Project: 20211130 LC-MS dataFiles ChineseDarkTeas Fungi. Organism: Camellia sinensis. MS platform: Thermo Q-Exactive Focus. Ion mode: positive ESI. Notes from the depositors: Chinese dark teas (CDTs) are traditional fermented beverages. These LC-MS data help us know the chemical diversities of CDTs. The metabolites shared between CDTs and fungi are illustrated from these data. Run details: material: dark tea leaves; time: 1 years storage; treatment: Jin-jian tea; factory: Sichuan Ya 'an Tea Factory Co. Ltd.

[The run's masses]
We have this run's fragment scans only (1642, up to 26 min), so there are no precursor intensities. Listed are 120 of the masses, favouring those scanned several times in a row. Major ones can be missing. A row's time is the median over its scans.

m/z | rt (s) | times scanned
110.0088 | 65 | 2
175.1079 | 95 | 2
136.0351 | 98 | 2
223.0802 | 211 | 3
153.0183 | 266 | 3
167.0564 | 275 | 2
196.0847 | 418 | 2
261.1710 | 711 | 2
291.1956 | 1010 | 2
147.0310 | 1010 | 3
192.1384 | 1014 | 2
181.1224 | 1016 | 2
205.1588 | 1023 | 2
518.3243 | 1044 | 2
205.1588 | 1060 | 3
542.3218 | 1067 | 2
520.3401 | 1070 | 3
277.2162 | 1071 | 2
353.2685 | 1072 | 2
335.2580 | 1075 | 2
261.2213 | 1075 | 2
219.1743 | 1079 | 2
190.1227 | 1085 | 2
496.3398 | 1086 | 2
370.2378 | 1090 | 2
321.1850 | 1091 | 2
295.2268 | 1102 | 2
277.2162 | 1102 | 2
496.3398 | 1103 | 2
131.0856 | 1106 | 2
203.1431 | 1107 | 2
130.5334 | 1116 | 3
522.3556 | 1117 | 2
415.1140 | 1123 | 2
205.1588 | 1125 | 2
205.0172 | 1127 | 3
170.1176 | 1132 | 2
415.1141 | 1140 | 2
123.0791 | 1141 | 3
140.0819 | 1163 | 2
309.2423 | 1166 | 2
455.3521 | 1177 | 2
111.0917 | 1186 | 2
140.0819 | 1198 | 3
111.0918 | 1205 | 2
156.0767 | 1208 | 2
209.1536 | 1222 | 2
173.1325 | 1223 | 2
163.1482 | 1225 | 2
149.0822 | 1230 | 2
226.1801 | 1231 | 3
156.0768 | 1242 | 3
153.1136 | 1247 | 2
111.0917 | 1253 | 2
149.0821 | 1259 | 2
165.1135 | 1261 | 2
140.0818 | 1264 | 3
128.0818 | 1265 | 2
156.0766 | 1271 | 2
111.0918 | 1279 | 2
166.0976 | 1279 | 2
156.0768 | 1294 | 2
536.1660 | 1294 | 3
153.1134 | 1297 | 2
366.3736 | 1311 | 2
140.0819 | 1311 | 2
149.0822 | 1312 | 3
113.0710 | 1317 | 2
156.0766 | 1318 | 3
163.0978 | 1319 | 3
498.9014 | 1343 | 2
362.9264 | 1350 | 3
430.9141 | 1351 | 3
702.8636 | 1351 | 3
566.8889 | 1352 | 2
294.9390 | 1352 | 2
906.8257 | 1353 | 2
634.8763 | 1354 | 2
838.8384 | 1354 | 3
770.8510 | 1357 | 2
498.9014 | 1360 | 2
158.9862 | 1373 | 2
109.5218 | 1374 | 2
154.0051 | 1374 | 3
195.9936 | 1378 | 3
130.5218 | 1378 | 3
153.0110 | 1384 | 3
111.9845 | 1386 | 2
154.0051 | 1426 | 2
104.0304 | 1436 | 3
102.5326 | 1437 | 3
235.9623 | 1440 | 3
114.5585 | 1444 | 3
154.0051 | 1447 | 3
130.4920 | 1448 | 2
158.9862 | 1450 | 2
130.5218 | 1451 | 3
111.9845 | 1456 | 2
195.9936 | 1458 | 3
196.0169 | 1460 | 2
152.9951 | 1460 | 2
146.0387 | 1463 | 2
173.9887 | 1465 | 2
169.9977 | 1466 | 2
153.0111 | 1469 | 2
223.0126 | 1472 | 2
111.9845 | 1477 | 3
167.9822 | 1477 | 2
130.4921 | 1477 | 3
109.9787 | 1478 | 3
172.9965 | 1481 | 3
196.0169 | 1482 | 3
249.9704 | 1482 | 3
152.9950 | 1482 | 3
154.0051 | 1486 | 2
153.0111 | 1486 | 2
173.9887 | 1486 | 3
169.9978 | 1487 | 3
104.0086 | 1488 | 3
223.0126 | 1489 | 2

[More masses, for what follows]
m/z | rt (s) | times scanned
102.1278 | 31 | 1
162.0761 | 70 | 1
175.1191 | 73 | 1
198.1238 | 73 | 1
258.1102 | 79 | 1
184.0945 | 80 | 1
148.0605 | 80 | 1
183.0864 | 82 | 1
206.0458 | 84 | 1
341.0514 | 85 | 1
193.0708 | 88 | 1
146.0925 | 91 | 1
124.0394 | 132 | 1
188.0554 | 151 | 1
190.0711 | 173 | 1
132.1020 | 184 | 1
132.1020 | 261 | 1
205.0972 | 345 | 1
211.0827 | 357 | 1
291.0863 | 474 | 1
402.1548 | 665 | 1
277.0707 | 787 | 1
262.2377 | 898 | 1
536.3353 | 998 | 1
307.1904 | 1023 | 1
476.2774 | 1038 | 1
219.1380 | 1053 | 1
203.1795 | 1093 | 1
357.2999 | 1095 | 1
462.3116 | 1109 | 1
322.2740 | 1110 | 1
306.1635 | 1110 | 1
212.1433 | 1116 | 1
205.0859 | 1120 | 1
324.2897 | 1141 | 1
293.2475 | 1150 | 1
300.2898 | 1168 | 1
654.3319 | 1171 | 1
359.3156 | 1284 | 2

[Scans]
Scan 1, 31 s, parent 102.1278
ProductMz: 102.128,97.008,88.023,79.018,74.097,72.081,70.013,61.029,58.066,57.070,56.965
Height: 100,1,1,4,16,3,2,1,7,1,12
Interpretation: Likely Triethylamine, CCN(CC)CC (C6H15N, [M+H]+). Estimated probability 0.72.
Peaks: 57.070 C4H9+; 58.066 C3H8N+; 72.081 C4H10N+; 74.097 C4H12N+; 102.128 C6H16N+ (precursor)
Chance of each structure for C6H15N [M+H]+: 0.72 Triethylamine, CCN(CC)CC; 0.28 other

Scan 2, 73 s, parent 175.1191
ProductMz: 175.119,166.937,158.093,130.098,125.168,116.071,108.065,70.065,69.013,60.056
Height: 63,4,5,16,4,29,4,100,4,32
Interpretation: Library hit: Arginine; C6H14N4O2; [M+H]+; N=C(N)NCCCC(N)C(=O)O. Compound class: Carboxylic acids and derivatives.
Peaks: 70.065 C4H8N+; 116.071 C5H10NO2+; 130.098 C5H12N3O+; 158.093 C6H12N3O2+; 175.119 C6H15N4O2+ (precursor)

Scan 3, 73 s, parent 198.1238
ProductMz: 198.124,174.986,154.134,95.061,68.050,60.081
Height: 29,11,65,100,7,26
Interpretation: Likely Hercynine, C[N+](C)(C)C(Cc1cnc[nH]1)C(=O)[O-] (C9H15N3O2, [M+H]+). Estimated probability 0.71.
Peaks: 60.081 C3H10N+ protonated trimethylamine; 68.050 C4H6N+; 95.061 C5H7N2+; 154.134 C8H16N3+; 198.124 C9H16N3O2+ (precursor)
Chance of each structure for C9H15N3O2 [M+H]+: 0.71 Hercynine, C[N+](C)(C)C(Cc1cnc[nH]1)C(=O)[O-]; 0.29 other

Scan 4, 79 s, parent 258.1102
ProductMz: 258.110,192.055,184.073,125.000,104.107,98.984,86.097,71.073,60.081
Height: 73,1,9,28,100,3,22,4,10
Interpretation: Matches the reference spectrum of Glycero-3-phosphocholine. Formula C8H20NO6P, ion [M+H]+, structure C(C[N+](C)(C)C)OP(=O)([O-])OCC(O)CO.
Peaks: 60.081 C3H10N+; 86.097 C5H12N+; 98.984 H4O4P+; 104.107 C5H14NO+; 125.000 C2H6O4P+; 184.073 C5H15NO4P+; 258.110 C8H21NO6P+ (precursor)

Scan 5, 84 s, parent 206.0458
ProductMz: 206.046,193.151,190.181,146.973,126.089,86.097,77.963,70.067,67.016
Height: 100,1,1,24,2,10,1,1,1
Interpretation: Likely choline sulfate, C[N+](C)(C)CCOS(=O)(=O)[O-] (C5H13NO4S, [M+Na]+). Estimated probability 0.80. Class: Organic sulfuric acids and derivatives.
Peaks: 67.016 C2H4NaO+; 86.097 C5H12N+; 126.089 C5H13NNaO+; 146.973 C2H4NaO4S+; 206.046 C5H13NNaO4S+ (precursor)
Chance of each structure for C5H13NO4S [M+Na]+: 0.80 choline sulfate, C[N+](C)(C)CCOS(=O)(=O)[O-]; 0.20 other

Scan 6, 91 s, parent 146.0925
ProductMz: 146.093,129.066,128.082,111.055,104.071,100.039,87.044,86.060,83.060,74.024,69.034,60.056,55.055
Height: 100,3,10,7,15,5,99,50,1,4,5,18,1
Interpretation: C5H11N3O2, seen as [M+H]+. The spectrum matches 4-guanidinobutanoic acid, NC(N)=NCCCC(=O)O (MSI level 2). (Organic acids and derivatives / Carboxylic acids and derivatives).
Peaks: 69.034 C4H5O+; 83.060 C4H7N2+; 86.060 C4H8NO+; 87.044 C4H7O2+; 104.071 C4H10NO2+; 111.055 C5H7N2O+; 128.082 C5H10N3O+; 129.066 C5H9N2O2+; 146.093 C5H12N3O2+ (precursor)

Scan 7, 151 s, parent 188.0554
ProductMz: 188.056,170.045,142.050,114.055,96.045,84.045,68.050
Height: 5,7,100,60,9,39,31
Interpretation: [M+H]+ of C7H9NO5; best candidate, uncertain: 1-(carboxymethyl)-5-oxopyrrolidine-2-carboxylic acid, O=C(O)CN1C(=O)CCC1C(=O)O. Estimated probability 0.51. Class: Carboxylic acids and derivatives.
Peaks: 68.050 C4H6N+; 84.045 C4H6NO+; 96.045 C5H6NO+; 114.055 C5H8NO2+; 142.050 C6H8NO3+; 170.045 C7H8NO4+; 188.056 C7H10NO5+ (precursor)
Chance of each structure for C7H9NO5 [M+H]+: 0.51 1-(carboxymethyl)-5-oxopyrrolidine-2-carboxylic acid, O=C(O)CN1C(=O)CCC1C(=O)O; 0.04 O=C(O)C(=O)C1CNC(C(=O)O)C1 (in silico); 0.45 other

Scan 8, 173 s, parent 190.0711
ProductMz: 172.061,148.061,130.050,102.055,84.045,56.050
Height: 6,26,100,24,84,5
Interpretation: C7H11NO5, seen as [M+H]+. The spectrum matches N-acetyl-dl-glutamic acid, C(=O)(O)CCC(NC(C)=O)C(=O)O (MSI level 2). No standard was run, so an isomer is possible. Belongs to Organic acids and derivatives > Carboxylic acids and derivatives.
Peaks: 56.050 C3H6N+; 84.045 C4H6NO+; 102.055 C4H8NO2+; 130.050 C5H8NO3+; 148.061 C5H10NO4+; 172.061 C7H10NO4+

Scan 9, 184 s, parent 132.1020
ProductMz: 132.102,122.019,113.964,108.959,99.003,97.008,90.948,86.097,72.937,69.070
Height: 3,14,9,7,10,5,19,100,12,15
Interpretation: Tentatively Isoleucine, CCC(C)C(N)C(=O)O or a related isomer (C6H13NO2, [M+H]+). Estimated probability 0.60. Class: Carboxylic acids and derivatives.
Peaks: 69.070 C5H9+; 86.097 C5H12N+; 132.102 C6H14NO2+ (precursor)

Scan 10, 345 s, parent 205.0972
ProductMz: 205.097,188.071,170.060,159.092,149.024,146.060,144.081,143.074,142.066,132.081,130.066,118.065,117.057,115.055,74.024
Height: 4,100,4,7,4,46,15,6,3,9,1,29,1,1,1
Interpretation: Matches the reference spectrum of Tryptophan. Formula C11H12N2O2, ion [M+H]+, structure NC(Cc1c[nH]c2ccccc12)C(=O)O.
Peaks: 74.024 C2H4NO2+; 115.055 C9H7+; 118.065 C8H8N+; 130.066 C9H8N+ indolylmethyl (quinolinium); 132.081 C9H10N+; 142.066 C10H8N+; 144.081 C10H10N+; 146.060 C9H8NO+; 159.092 C10H11N2+ tryptophan immonium; 170.060 C11H8NO+; 188.071 C11H10NO2+; 205.097 C11H13N2O2+ (precursor)

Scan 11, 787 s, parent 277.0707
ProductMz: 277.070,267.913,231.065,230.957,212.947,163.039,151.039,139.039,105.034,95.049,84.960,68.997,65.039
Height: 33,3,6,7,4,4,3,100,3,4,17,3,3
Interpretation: Formula C14H12O6, ion [M+H]+. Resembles teadenol A (C=C1C=C(C(=O)O)OC2Cc3c(O)cc(O)cc3OC12) but not peak for peak; possibly an isomer.
Peaks: 65.039 C5H5+; 68.997 C3HO2+; 95.049 C6H7O+; 105.034 C7H5O+; 139.039 C7H7O3+; 151.039 C8H7O3+; 163.039 C9H7O3+; 231.065 C13H11O4+; 277.070 C14H13O6+ (precursor)

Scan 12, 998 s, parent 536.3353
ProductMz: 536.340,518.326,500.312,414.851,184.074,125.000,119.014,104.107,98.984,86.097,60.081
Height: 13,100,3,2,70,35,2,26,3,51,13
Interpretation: Tentatively the lipid LPC 18:2;O (C26H50NO8P, [M+H]+). Estimated probability 0.92.
Peaks: 60.081 C3H10N+; 86.097 C5H12N+; 104.107 C5H14NO+; 125.000 C2H6O4P+; 184.074 C5H15NO4P+; 518.326 C26H49NO7P+; 536.340 C26H51NO8P+ (precursor)

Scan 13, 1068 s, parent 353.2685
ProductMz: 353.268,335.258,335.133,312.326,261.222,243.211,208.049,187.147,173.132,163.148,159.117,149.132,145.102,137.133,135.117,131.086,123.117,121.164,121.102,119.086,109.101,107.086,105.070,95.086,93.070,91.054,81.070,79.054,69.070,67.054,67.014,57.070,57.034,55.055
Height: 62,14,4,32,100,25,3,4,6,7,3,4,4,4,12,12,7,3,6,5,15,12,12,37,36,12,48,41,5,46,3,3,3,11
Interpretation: [M+H]+ of MG 18:3, C21H36O4. Estimated probability 0.91.
Peaks: 55.055 C4H7+; 67.054 C5H7+; 69.070 C5H9+; 79.054 C6H7+; 81.070 C6H9+; 91.054 C7H7+; 93.070 C7H9+; 95.086 C7H11+; 105.070 C8H9+; 107.086 C8H11+; 109.101 C8H13+; 119.086 C9H11+; 121.102 C9H13+; 123.117 C9H15+; 131.086 C10H11+; 135.117 C10H15+; 163.148 C12H19+; 173.132 C13H17+; 243.211 C18H27+; 261.222 C18H29O+; 335.258 C21H35O3+; 353.268 C21H37O4+ (precursor)

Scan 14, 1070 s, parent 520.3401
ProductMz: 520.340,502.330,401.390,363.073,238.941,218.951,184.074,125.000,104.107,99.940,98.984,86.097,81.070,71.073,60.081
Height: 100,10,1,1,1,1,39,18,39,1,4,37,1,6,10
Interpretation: Lipid: LPC 18:2 (C26H50NO7P, [M+H]+). The chain is known only by its carbons and double bonds.
Peaks: 60.081 C3H10N+; 86.097 C5H12N+; 98.984 H4O4P+; 104.107 C5H14NO+; 125.000 C2H6O4P+; 184.074 C5H15NO4P+; 502.330 C26H49NO6P+; 520.340 C26H51NO7P+ (precursor)

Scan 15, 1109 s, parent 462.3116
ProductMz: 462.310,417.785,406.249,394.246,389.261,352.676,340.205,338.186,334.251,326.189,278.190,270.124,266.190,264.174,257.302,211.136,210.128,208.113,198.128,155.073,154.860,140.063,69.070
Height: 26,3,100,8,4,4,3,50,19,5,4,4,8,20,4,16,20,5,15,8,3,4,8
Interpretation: [M+H]+ of C29H39N3O2. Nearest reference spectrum echinulin, C(=C)C(C)(C)c1[nH]c2c(CC=C(C)C)cc(CC=C(C)C)cc2c1CC1NC(=O)C(C)NC1=O; the fit is partial, so an isomer is as likely.
Peaks: 198.128 C14H16N+; 208.113 C15H14N+; 210.128 C15H16N+; 211.136 C15H17N+•; 270.124 C15H16N3O2+; 278.190 C20H24N+; 338.186 C20H24N3O2+; 406.249 C25H32N3O2+; 462.310 C29H40N3O2+ (precursor)

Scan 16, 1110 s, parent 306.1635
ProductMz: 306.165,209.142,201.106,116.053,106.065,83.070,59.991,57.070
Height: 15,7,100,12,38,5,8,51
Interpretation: Likely buprofezin, CC(C)N1C(=O)N(c2ccccc2)CSC1=NC(C)(C)C (C16H23N3OS, [M+H]+). Estimated probability 0.83. Class: Azolidines.
Peaks: 57.070 C4H9+; 59.991 CH2NS+; 106.065 C7H8N+; 116.053 C5H10NS+; 201.106 C9H17N2OS+; 306.165 C16H24N3OS+ (precursor)
Chance of each structure for C16H23N3OS [M+H]+: 0.83 buprofezin, CC(C)N1C(=O)N(c2ccccc2)CSC1=NC(C)(C)C; 0.17 other

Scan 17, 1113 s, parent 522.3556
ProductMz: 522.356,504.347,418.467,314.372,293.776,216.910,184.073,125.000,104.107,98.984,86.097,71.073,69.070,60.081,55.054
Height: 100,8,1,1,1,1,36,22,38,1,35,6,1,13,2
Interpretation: LPC 18:1, C26H52NO7P, [M+H]+; lysophosphatidylcholine by its class-specific fragments.
Peaks: 55.054 C4H7+; 60.081 C3H10N+; 86.097 C5H12N+; 104.107 C5H14NO+; 125.000 C2H6O4P+; 184.073 C5H15NO4P+; 504.347 C26H51NO6P+; 522.356 C26H53NO7P+ (precursor)

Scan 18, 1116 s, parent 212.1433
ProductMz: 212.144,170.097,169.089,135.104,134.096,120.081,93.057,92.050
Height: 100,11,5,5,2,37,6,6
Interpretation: [M+H]+ of C15H17N; best candidate, uncertain: N-phenyl-4-propan-2-ylaniline, CC(C)c1ccc(Nc2ccccc2)cc1. Estimated probability 0.69. Class: Benzene and substituted derivatives.
Peaks: 92.050 C6H6N+; 93.057 C6H7N+•; 120.081 C8H10N+; 134.096 C9H12N+; 135.104 C9H13N+•; 169.089 C12H11N+•; 170.097 C12H12N+; 212.144 C15H18N+ (precursor)
Chance of each structure for C15H17N [M+H]+: 0.69 N-phenyl-4-propan-2-ylaniline, CC(C)c1ccc(Nc2ccccc2)cc1; 0.31 other

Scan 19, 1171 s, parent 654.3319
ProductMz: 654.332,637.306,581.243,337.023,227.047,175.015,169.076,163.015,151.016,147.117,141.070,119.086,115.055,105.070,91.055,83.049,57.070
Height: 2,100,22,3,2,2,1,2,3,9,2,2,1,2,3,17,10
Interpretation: [M+NH4]+ of C33H50O8P2; best candidate, uncertain: CC(C)(C)c1ccc(OP2(=O)OCC3(CO2)COP(=O)(Oc2ccc(C(C)(C)C)cc2C(C)(C)C)OC3)c(C(C)(C)C)c1. A better scan would help confirm this. Estimated probability 0.57.
Peaks: 57.070 C4H9+; 83.049 C5H7O+; 147.117 C11H15+; 581.243 C29H43O8P2+; 637.306 C33H51O8P2+; 654.332 C33H54NO8P2+ (precursor)
Chance of each structure for C33H50O8P2 [M+NH4]+: 0.57 CC(C)(C)c1ccc(OP2(=O)OCC3(CO2)COP(=O)(Oc2ccc(C(C)(C)C)cc2C(C)(C)C)OC3)c(C(C)(C)C)c1; 0.43 other

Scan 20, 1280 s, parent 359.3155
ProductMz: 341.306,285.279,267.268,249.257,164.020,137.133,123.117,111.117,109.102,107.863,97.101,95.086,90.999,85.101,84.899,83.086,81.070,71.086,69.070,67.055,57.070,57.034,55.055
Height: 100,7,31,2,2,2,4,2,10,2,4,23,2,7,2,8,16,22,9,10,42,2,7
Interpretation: [M+H]+ of MG 18:0, C21H42O4; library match, given at the level the spectrum supports.
Peaks: 55.055 C4H7+; 57.034 C3H5O+; 57.070 C4H9+; 67.055 C5H7+; 69.070 C5H9+; 71.086 C5H11+; 81.070 C6H9+; 83.086 C6H11+; 85.101 C6H13+; 95.086 C7H11+; 97.101 C7H13+; 109.102 C8H13+; 111.117 C8H15+; 123.117 C9H15+; 137.133 C10H17+; 267.268 C18H35O+; 285.279 C18H37O2+; 341.306 C21H41O3+

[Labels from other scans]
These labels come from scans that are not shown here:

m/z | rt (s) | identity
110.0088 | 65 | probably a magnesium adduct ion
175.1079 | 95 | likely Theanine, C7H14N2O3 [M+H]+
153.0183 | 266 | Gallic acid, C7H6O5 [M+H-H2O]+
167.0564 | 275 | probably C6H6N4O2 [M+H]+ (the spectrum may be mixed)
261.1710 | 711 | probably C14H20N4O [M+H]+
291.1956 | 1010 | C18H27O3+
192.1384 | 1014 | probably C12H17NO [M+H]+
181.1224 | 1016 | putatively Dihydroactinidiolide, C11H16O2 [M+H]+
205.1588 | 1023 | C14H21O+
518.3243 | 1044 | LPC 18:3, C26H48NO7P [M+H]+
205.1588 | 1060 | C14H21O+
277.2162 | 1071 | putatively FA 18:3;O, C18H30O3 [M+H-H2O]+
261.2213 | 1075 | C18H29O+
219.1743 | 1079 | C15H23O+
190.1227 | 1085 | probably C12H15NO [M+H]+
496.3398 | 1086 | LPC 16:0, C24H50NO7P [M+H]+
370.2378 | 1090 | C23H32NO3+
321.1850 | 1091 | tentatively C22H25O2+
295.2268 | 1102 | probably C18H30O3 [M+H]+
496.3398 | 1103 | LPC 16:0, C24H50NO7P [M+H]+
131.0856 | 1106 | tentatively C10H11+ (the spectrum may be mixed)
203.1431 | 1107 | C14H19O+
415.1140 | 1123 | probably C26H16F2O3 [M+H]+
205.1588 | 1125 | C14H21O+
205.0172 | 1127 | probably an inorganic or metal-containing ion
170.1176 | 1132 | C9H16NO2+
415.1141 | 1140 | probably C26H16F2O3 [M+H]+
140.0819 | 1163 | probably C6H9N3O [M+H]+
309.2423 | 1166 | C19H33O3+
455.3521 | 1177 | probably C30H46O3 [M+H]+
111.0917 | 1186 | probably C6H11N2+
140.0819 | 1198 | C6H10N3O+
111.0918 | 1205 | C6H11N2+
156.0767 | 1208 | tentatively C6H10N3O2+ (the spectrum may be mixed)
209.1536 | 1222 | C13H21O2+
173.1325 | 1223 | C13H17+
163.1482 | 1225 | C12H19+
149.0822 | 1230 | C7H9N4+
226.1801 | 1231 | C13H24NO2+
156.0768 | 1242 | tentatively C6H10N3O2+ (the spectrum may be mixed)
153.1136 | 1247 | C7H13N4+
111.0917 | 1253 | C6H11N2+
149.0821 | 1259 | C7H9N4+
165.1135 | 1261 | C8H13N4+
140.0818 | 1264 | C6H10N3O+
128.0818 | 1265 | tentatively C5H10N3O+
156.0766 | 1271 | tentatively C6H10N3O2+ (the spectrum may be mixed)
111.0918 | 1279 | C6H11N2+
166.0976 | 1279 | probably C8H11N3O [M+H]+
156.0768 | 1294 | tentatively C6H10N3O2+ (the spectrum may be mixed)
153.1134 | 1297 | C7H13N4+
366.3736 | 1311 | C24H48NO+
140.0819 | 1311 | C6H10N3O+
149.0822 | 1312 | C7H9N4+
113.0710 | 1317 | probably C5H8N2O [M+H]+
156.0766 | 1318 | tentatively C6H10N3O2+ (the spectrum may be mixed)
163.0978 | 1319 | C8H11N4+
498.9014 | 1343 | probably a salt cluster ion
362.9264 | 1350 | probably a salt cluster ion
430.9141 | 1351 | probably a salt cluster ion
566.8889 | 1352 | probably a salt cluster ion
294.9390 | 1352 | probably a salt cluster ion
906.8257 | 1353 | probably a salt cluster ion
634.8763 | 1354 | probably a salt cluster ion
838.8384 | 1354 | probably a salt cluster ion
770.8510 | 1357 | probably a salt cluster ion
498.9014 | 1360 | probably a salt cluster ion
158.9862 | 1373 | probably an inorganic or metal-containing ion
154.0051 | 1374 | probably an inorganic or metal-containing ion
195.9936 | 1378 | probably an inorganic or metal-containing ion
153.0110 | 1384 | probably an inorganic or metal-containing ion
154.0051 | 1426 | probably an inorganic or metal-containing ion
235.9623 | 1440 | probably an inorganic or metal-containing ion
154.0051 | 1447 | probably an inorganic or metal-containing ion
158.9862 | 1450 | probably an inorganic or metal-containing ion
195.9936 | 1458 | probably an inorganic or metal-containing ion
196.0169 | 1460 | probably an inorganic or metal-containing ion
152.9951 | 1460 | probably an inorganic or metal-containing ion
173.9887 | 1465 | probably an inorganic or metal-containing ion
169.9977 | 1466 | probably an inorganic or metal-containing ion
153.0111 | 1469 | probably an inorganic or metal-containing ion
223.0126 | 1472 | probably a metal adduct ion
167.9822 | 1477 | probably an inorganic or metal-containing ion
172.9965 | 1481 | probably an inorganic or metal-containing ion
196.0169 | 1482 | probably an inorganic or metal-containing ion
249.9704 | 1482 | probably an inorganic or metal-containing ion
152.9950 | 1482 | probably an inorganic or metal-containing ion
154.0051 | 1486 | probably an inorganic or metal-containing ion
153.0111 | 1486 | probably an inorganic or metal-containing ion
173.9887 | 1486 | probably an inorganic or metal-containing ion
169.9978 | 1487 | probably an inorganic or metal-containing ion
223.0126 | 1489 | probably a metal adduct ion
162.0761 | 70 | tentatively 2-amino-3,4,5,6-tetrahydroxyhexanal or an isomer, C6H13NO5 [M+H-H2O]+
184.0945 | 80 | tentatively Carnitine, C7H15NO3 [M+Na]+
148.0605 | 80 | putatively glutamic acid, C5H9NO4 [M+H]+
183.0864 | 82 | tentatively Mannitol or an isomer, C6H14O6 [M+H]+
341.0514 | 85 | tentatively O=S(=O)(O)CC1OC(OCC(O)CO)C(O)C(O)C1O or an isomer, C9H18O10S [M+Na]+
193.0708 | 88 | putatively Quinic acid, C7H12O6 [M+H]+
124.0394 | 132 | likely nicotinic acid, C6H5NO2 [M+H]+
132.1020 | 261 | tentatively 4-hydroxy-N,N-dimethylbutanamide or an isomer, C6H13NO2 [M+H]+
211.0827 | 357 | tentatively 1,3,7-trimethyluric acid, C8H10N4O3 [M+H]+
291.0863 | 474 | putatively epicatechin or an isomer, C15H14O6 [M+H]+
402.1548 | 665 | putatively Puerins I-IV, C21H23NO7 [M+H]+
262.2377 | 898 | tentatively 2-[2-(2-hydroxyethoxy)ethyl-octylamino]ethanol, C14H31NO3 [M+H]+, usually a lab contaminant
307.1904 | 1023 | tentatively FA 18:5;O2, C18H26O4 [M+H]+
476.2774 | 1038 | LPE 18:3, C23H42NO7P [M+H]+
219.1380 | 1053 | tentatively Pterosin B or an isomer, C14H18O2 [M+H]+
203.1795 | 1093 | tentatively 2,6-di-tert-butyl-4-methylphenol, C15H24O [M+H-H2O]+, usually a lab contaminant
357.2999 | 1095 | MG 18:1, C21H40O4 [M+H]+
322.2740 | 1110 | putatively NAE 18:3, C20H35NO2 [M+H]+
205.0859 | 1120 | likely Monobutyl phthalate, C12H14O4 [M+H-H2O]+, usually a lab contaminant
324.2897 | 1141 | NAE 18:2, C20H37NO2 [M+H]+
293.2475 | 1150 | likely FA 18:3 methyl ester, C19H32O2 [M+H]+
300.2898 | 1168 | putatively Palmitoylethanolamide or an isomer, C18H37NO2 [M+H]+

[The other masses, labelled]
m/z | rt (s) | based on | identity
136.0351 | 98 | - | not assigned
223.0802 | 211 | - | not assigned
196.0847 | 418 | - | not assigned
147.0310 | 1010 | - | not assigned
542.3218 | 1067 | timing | probably [M+Na]+ of the molecule that gives 520.3401 (LPC 18:2)
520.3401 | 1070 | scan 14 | LPC 18:2, C26H50NO7P [M+H]+
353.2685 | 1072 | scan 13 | MG 18:3, C21H36O4 [M+H]+
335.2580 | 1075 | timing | probably [M+H-H2O]+ of the molecule that gives 353.2685 (MG 18:3)
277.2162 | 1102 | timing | probably [M+H-H2O]+ of the molecule that gives 295.2268 (C18H30O3)
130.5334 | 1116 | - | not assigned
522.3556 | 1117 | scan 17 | LPC 18:1, C26H52NO7P [M+H]+
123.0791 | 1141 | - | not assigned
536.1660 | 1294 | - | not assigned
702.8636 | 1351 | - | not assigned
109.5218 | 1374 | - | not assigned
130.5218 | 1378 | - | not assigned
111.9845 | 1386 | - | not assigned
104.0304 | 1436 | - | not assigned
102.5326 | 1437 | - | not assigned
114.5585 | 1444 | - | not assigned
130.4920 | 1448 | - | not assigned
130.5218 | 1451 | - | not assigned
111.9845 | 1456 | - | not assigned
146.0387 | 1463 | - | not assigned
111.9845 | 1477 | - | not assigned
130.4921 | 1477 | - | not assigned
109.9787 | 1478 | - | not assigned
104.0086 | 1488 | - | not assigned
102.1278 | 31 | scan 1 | likely Triethylamine, C6H15N [M+H]+, usually a lab contaminant
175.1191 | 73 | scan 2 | putatively Arginine, C6H14N4O2 [M+H]+
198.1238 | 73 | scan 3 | likely Hercynine, C9H15N3O2 [M+H]+
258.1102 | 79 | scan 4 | putatively Glycero-3-phosphocholine, C8H20NO6P [M+H]+
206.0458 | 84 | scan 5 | likely choline sulfate, C5H13NO4S [M+Na]+
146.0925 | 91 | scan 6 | putatively 4-guanidinobutanoic acid, C5H11N3O2 [M+H]+
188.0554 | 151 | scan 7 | tentatively 1-(carboxymethyl)-5-oxopyrrolidine-2-carboxylic acid, C7H9NO5 [M+H]+
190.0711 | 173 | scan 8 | putatively N-acetyl-dl-glutamic acid, C7H11NO5 [M+H]+
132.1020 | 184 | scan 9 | tentatively Isoleucine or an isomer, C6H13NO2 [M+H]+
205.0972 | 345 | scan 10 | putatively Tryptophan, C11H12N2O2 [M+H]+
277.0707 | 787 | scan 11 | tentatively teadenol A or an isomer, C14H12O6 [M+H]+
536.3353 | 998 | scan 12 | tentatively LPC 18:2;O, C26H50NO8P [M+H]+
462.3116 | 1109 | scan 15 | tentatively echinulin or an isomer, C29H39N3O2 [M+H]+
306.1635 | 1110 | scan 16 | likely buprofezin, C16H23N3OS [M+H]+
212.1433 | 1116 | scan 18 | tentatively N-phenyl-4-propan-2-ylaniline, C15H17N [M+H]+, usually a lab contaminant
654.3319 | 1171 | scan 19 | tentatively CC(C)(C)c1ccc(OP2(=O)OCC3(CO2)COP(=O)(Oc2ccc(C(C)(C)C)cc2C(C)(C)C)OC3)c(C(C)(C)C)c1, C33H50O8P2 [M+NH4]+, usually a lab contaminant
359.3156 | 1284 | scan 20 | putatively MG 18:0, C21H42O4 [M+H]+

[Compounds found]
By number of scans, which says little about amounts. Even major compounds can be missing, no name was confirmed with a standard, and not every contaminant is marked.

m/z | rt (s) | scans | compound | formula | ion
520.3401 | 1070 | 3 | LPC 18:2 | C26H50NO7P | [M+H]+
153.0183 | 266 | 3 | Gallic acid | C7H6O5 | [M+H-H2O]+
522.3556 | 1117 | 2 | LPC 18:1 | C26H52NO7P | [M+H]+
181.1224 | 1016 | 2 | putatively Dihydroactinidiolide | C11H16O2 | [M+H]+
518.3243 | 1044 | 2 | LPC 18:3 | C26H48NO7P | [M+H]+
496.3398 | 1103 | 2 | LPC 16:0 | C24H50NO7P | [M+H]+
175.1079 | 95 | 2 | likely Theanine | C7H14N2O3 | [M+H]+
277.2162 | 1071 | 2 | putatively FA 18:3;O | C18H30O3 | [M+H-H2O]+
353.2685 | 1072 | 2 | MG 18:3 | C21H36O4 | [M+H]+
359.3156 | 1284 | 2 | putatively MG 18:0 | C21H42O4 | [M+H]+
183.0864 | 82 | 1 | tentatively Mannitol or an isomer | C6H14O6 | [M+H]+
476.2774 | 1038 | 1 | LPE 18:3 | C23H42NO7P | [M+H]+
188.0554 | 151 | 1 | tentatively 1-(carboxymethyl)-5-oxopyrrolidine-2-carboxylic acid | C7H9NO5 | [M+H]+
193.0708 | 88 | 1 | putatively Quinic acid | C7H12O6 | [M+H]+
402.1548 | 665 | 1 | putatively Puerins I-IV | C21H23NO7 | [M+H]+
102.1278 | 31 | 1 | likely Triethylamine, usually a lab contaminant | C6H15N | [M+H]+
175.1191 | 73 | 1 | putatively Arginine | C6H14N4O2 | [M+H]+
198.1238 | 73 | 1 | likely Hercynine | C9H15N3O2 | [M+H]+
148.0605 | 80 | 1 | putatively glutamic acid | C5H9NO4 | [M+H]+
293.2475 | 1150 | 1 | likely FA 18:3 methyl ester | C19H32O2 | [M+H]+
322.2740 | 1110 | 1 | putatively NAE 18:3 | C20H35NO2 | [M+H]+
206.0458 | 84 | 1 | likely choline sulfate | C5H13NO4S | [M+Na]+
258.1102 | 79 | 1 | putatively Glycero-3-phosphocholine | C8H20NO6P | [M+H]+
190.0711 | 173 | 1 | putatively N-acetyl-dl-glutamic acid | C7H11NO5 | [M+H]+
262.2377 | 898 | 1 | tentatively 2-[2-(2-hydroxyethoxy)ethyl-octylamino]ethanol, usually a lab contaminant | C14H31NO3 | [M+H]+
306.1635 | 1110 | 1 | likely buprofezin | C16H23N3OS | [M+H]+
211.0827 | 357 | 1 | tentatively 1,3,7-trimethyluric acid | C8H10N4O3 | [M+H]+
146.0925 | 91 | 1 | putatively 4-guanidinobutanoic acid | C5H11N3O2 | [M+H]+
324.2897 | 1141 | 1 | NAE 18:2 | C20H37NO2 | [M+H]+
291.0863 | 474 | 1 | putatively epicatechin or an isomer | C15H14O6 | [M+H]+
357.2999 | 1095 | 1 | MG 18:1 | C21H40O4 | [M+H]+
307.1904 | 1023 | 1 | tentatively FA 18:5;O2 | C18H26O4 | [M+H]+
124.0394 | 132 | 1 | likely nicotinic acid | C6H5NO2 | [M+H]+
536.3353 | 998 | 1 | tentatively LPC 18:2;O | C26H50NO8P | [M+H]+
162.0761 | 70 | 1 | tentatively 2-amino-3,4,5,6-tetrahydroxyhexanal or an isomer | C6H13NO5 | [M+H-H2O]+
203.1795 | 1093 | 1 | tentatively 2,6-di-tert-butyl-4-methylphenol, usually a lab contaminant | C15H24O | [M+H-H2O]+
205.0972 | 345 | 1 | putatively Tryptophan | C11H12N2O2 | [M+H]+
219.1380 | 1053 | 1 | tentatively Pterosin B or an isomer | C14H18O2 | [M+H]+
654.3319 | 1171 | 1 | tentatively CC(C)(C)c1ccc(OP2(=O)OCC3(CO2)COP(=O)(Oc2ccc(C(C)(C)C)cc2C(C)(C)C)OC3)c(C(C)(C)C)c1, usually a lab contaminant | C33H50O8P2 | [M+NH4]+
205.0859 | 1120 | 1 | likely Monobutyl phthalate, usually a lab contaminant | C12H14O4 | [M+H-H2O]+
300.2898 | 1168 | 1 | putatively Palmitoylethanolamide or an isomer | C18H37NO2 | [M+H]+
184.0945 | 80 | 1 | tentatively Carnitine | C7H15NO3 | [M+Na]+
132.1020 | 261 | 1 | tentatively 4-hydroxy-N,N-dimethylbutanamide or an isomer | C6H13NO2 | [M+H]+
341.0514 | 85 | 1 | tentatively O=S(=O)(O)CC1OC(OCC(O)CO)C(O)C(O)C1O or an isomer | C9H18O10S | [M+Na]+
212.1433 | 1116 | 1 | tentatively N-phenyl-4-propan-2-ylaniline, usually a lab contaminant | C15H17N | [M+H]+
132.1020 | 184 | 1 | tentatively Isoleucine or an isomer | C6H13NO2 | [M+H]+
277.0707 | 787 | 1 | tentatively teadenol A or an isomer | C14H12O6 | [M+H]+
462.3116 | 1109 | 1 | tentatively echinulin or an isomer | C29H39N3O2 | [M+H]+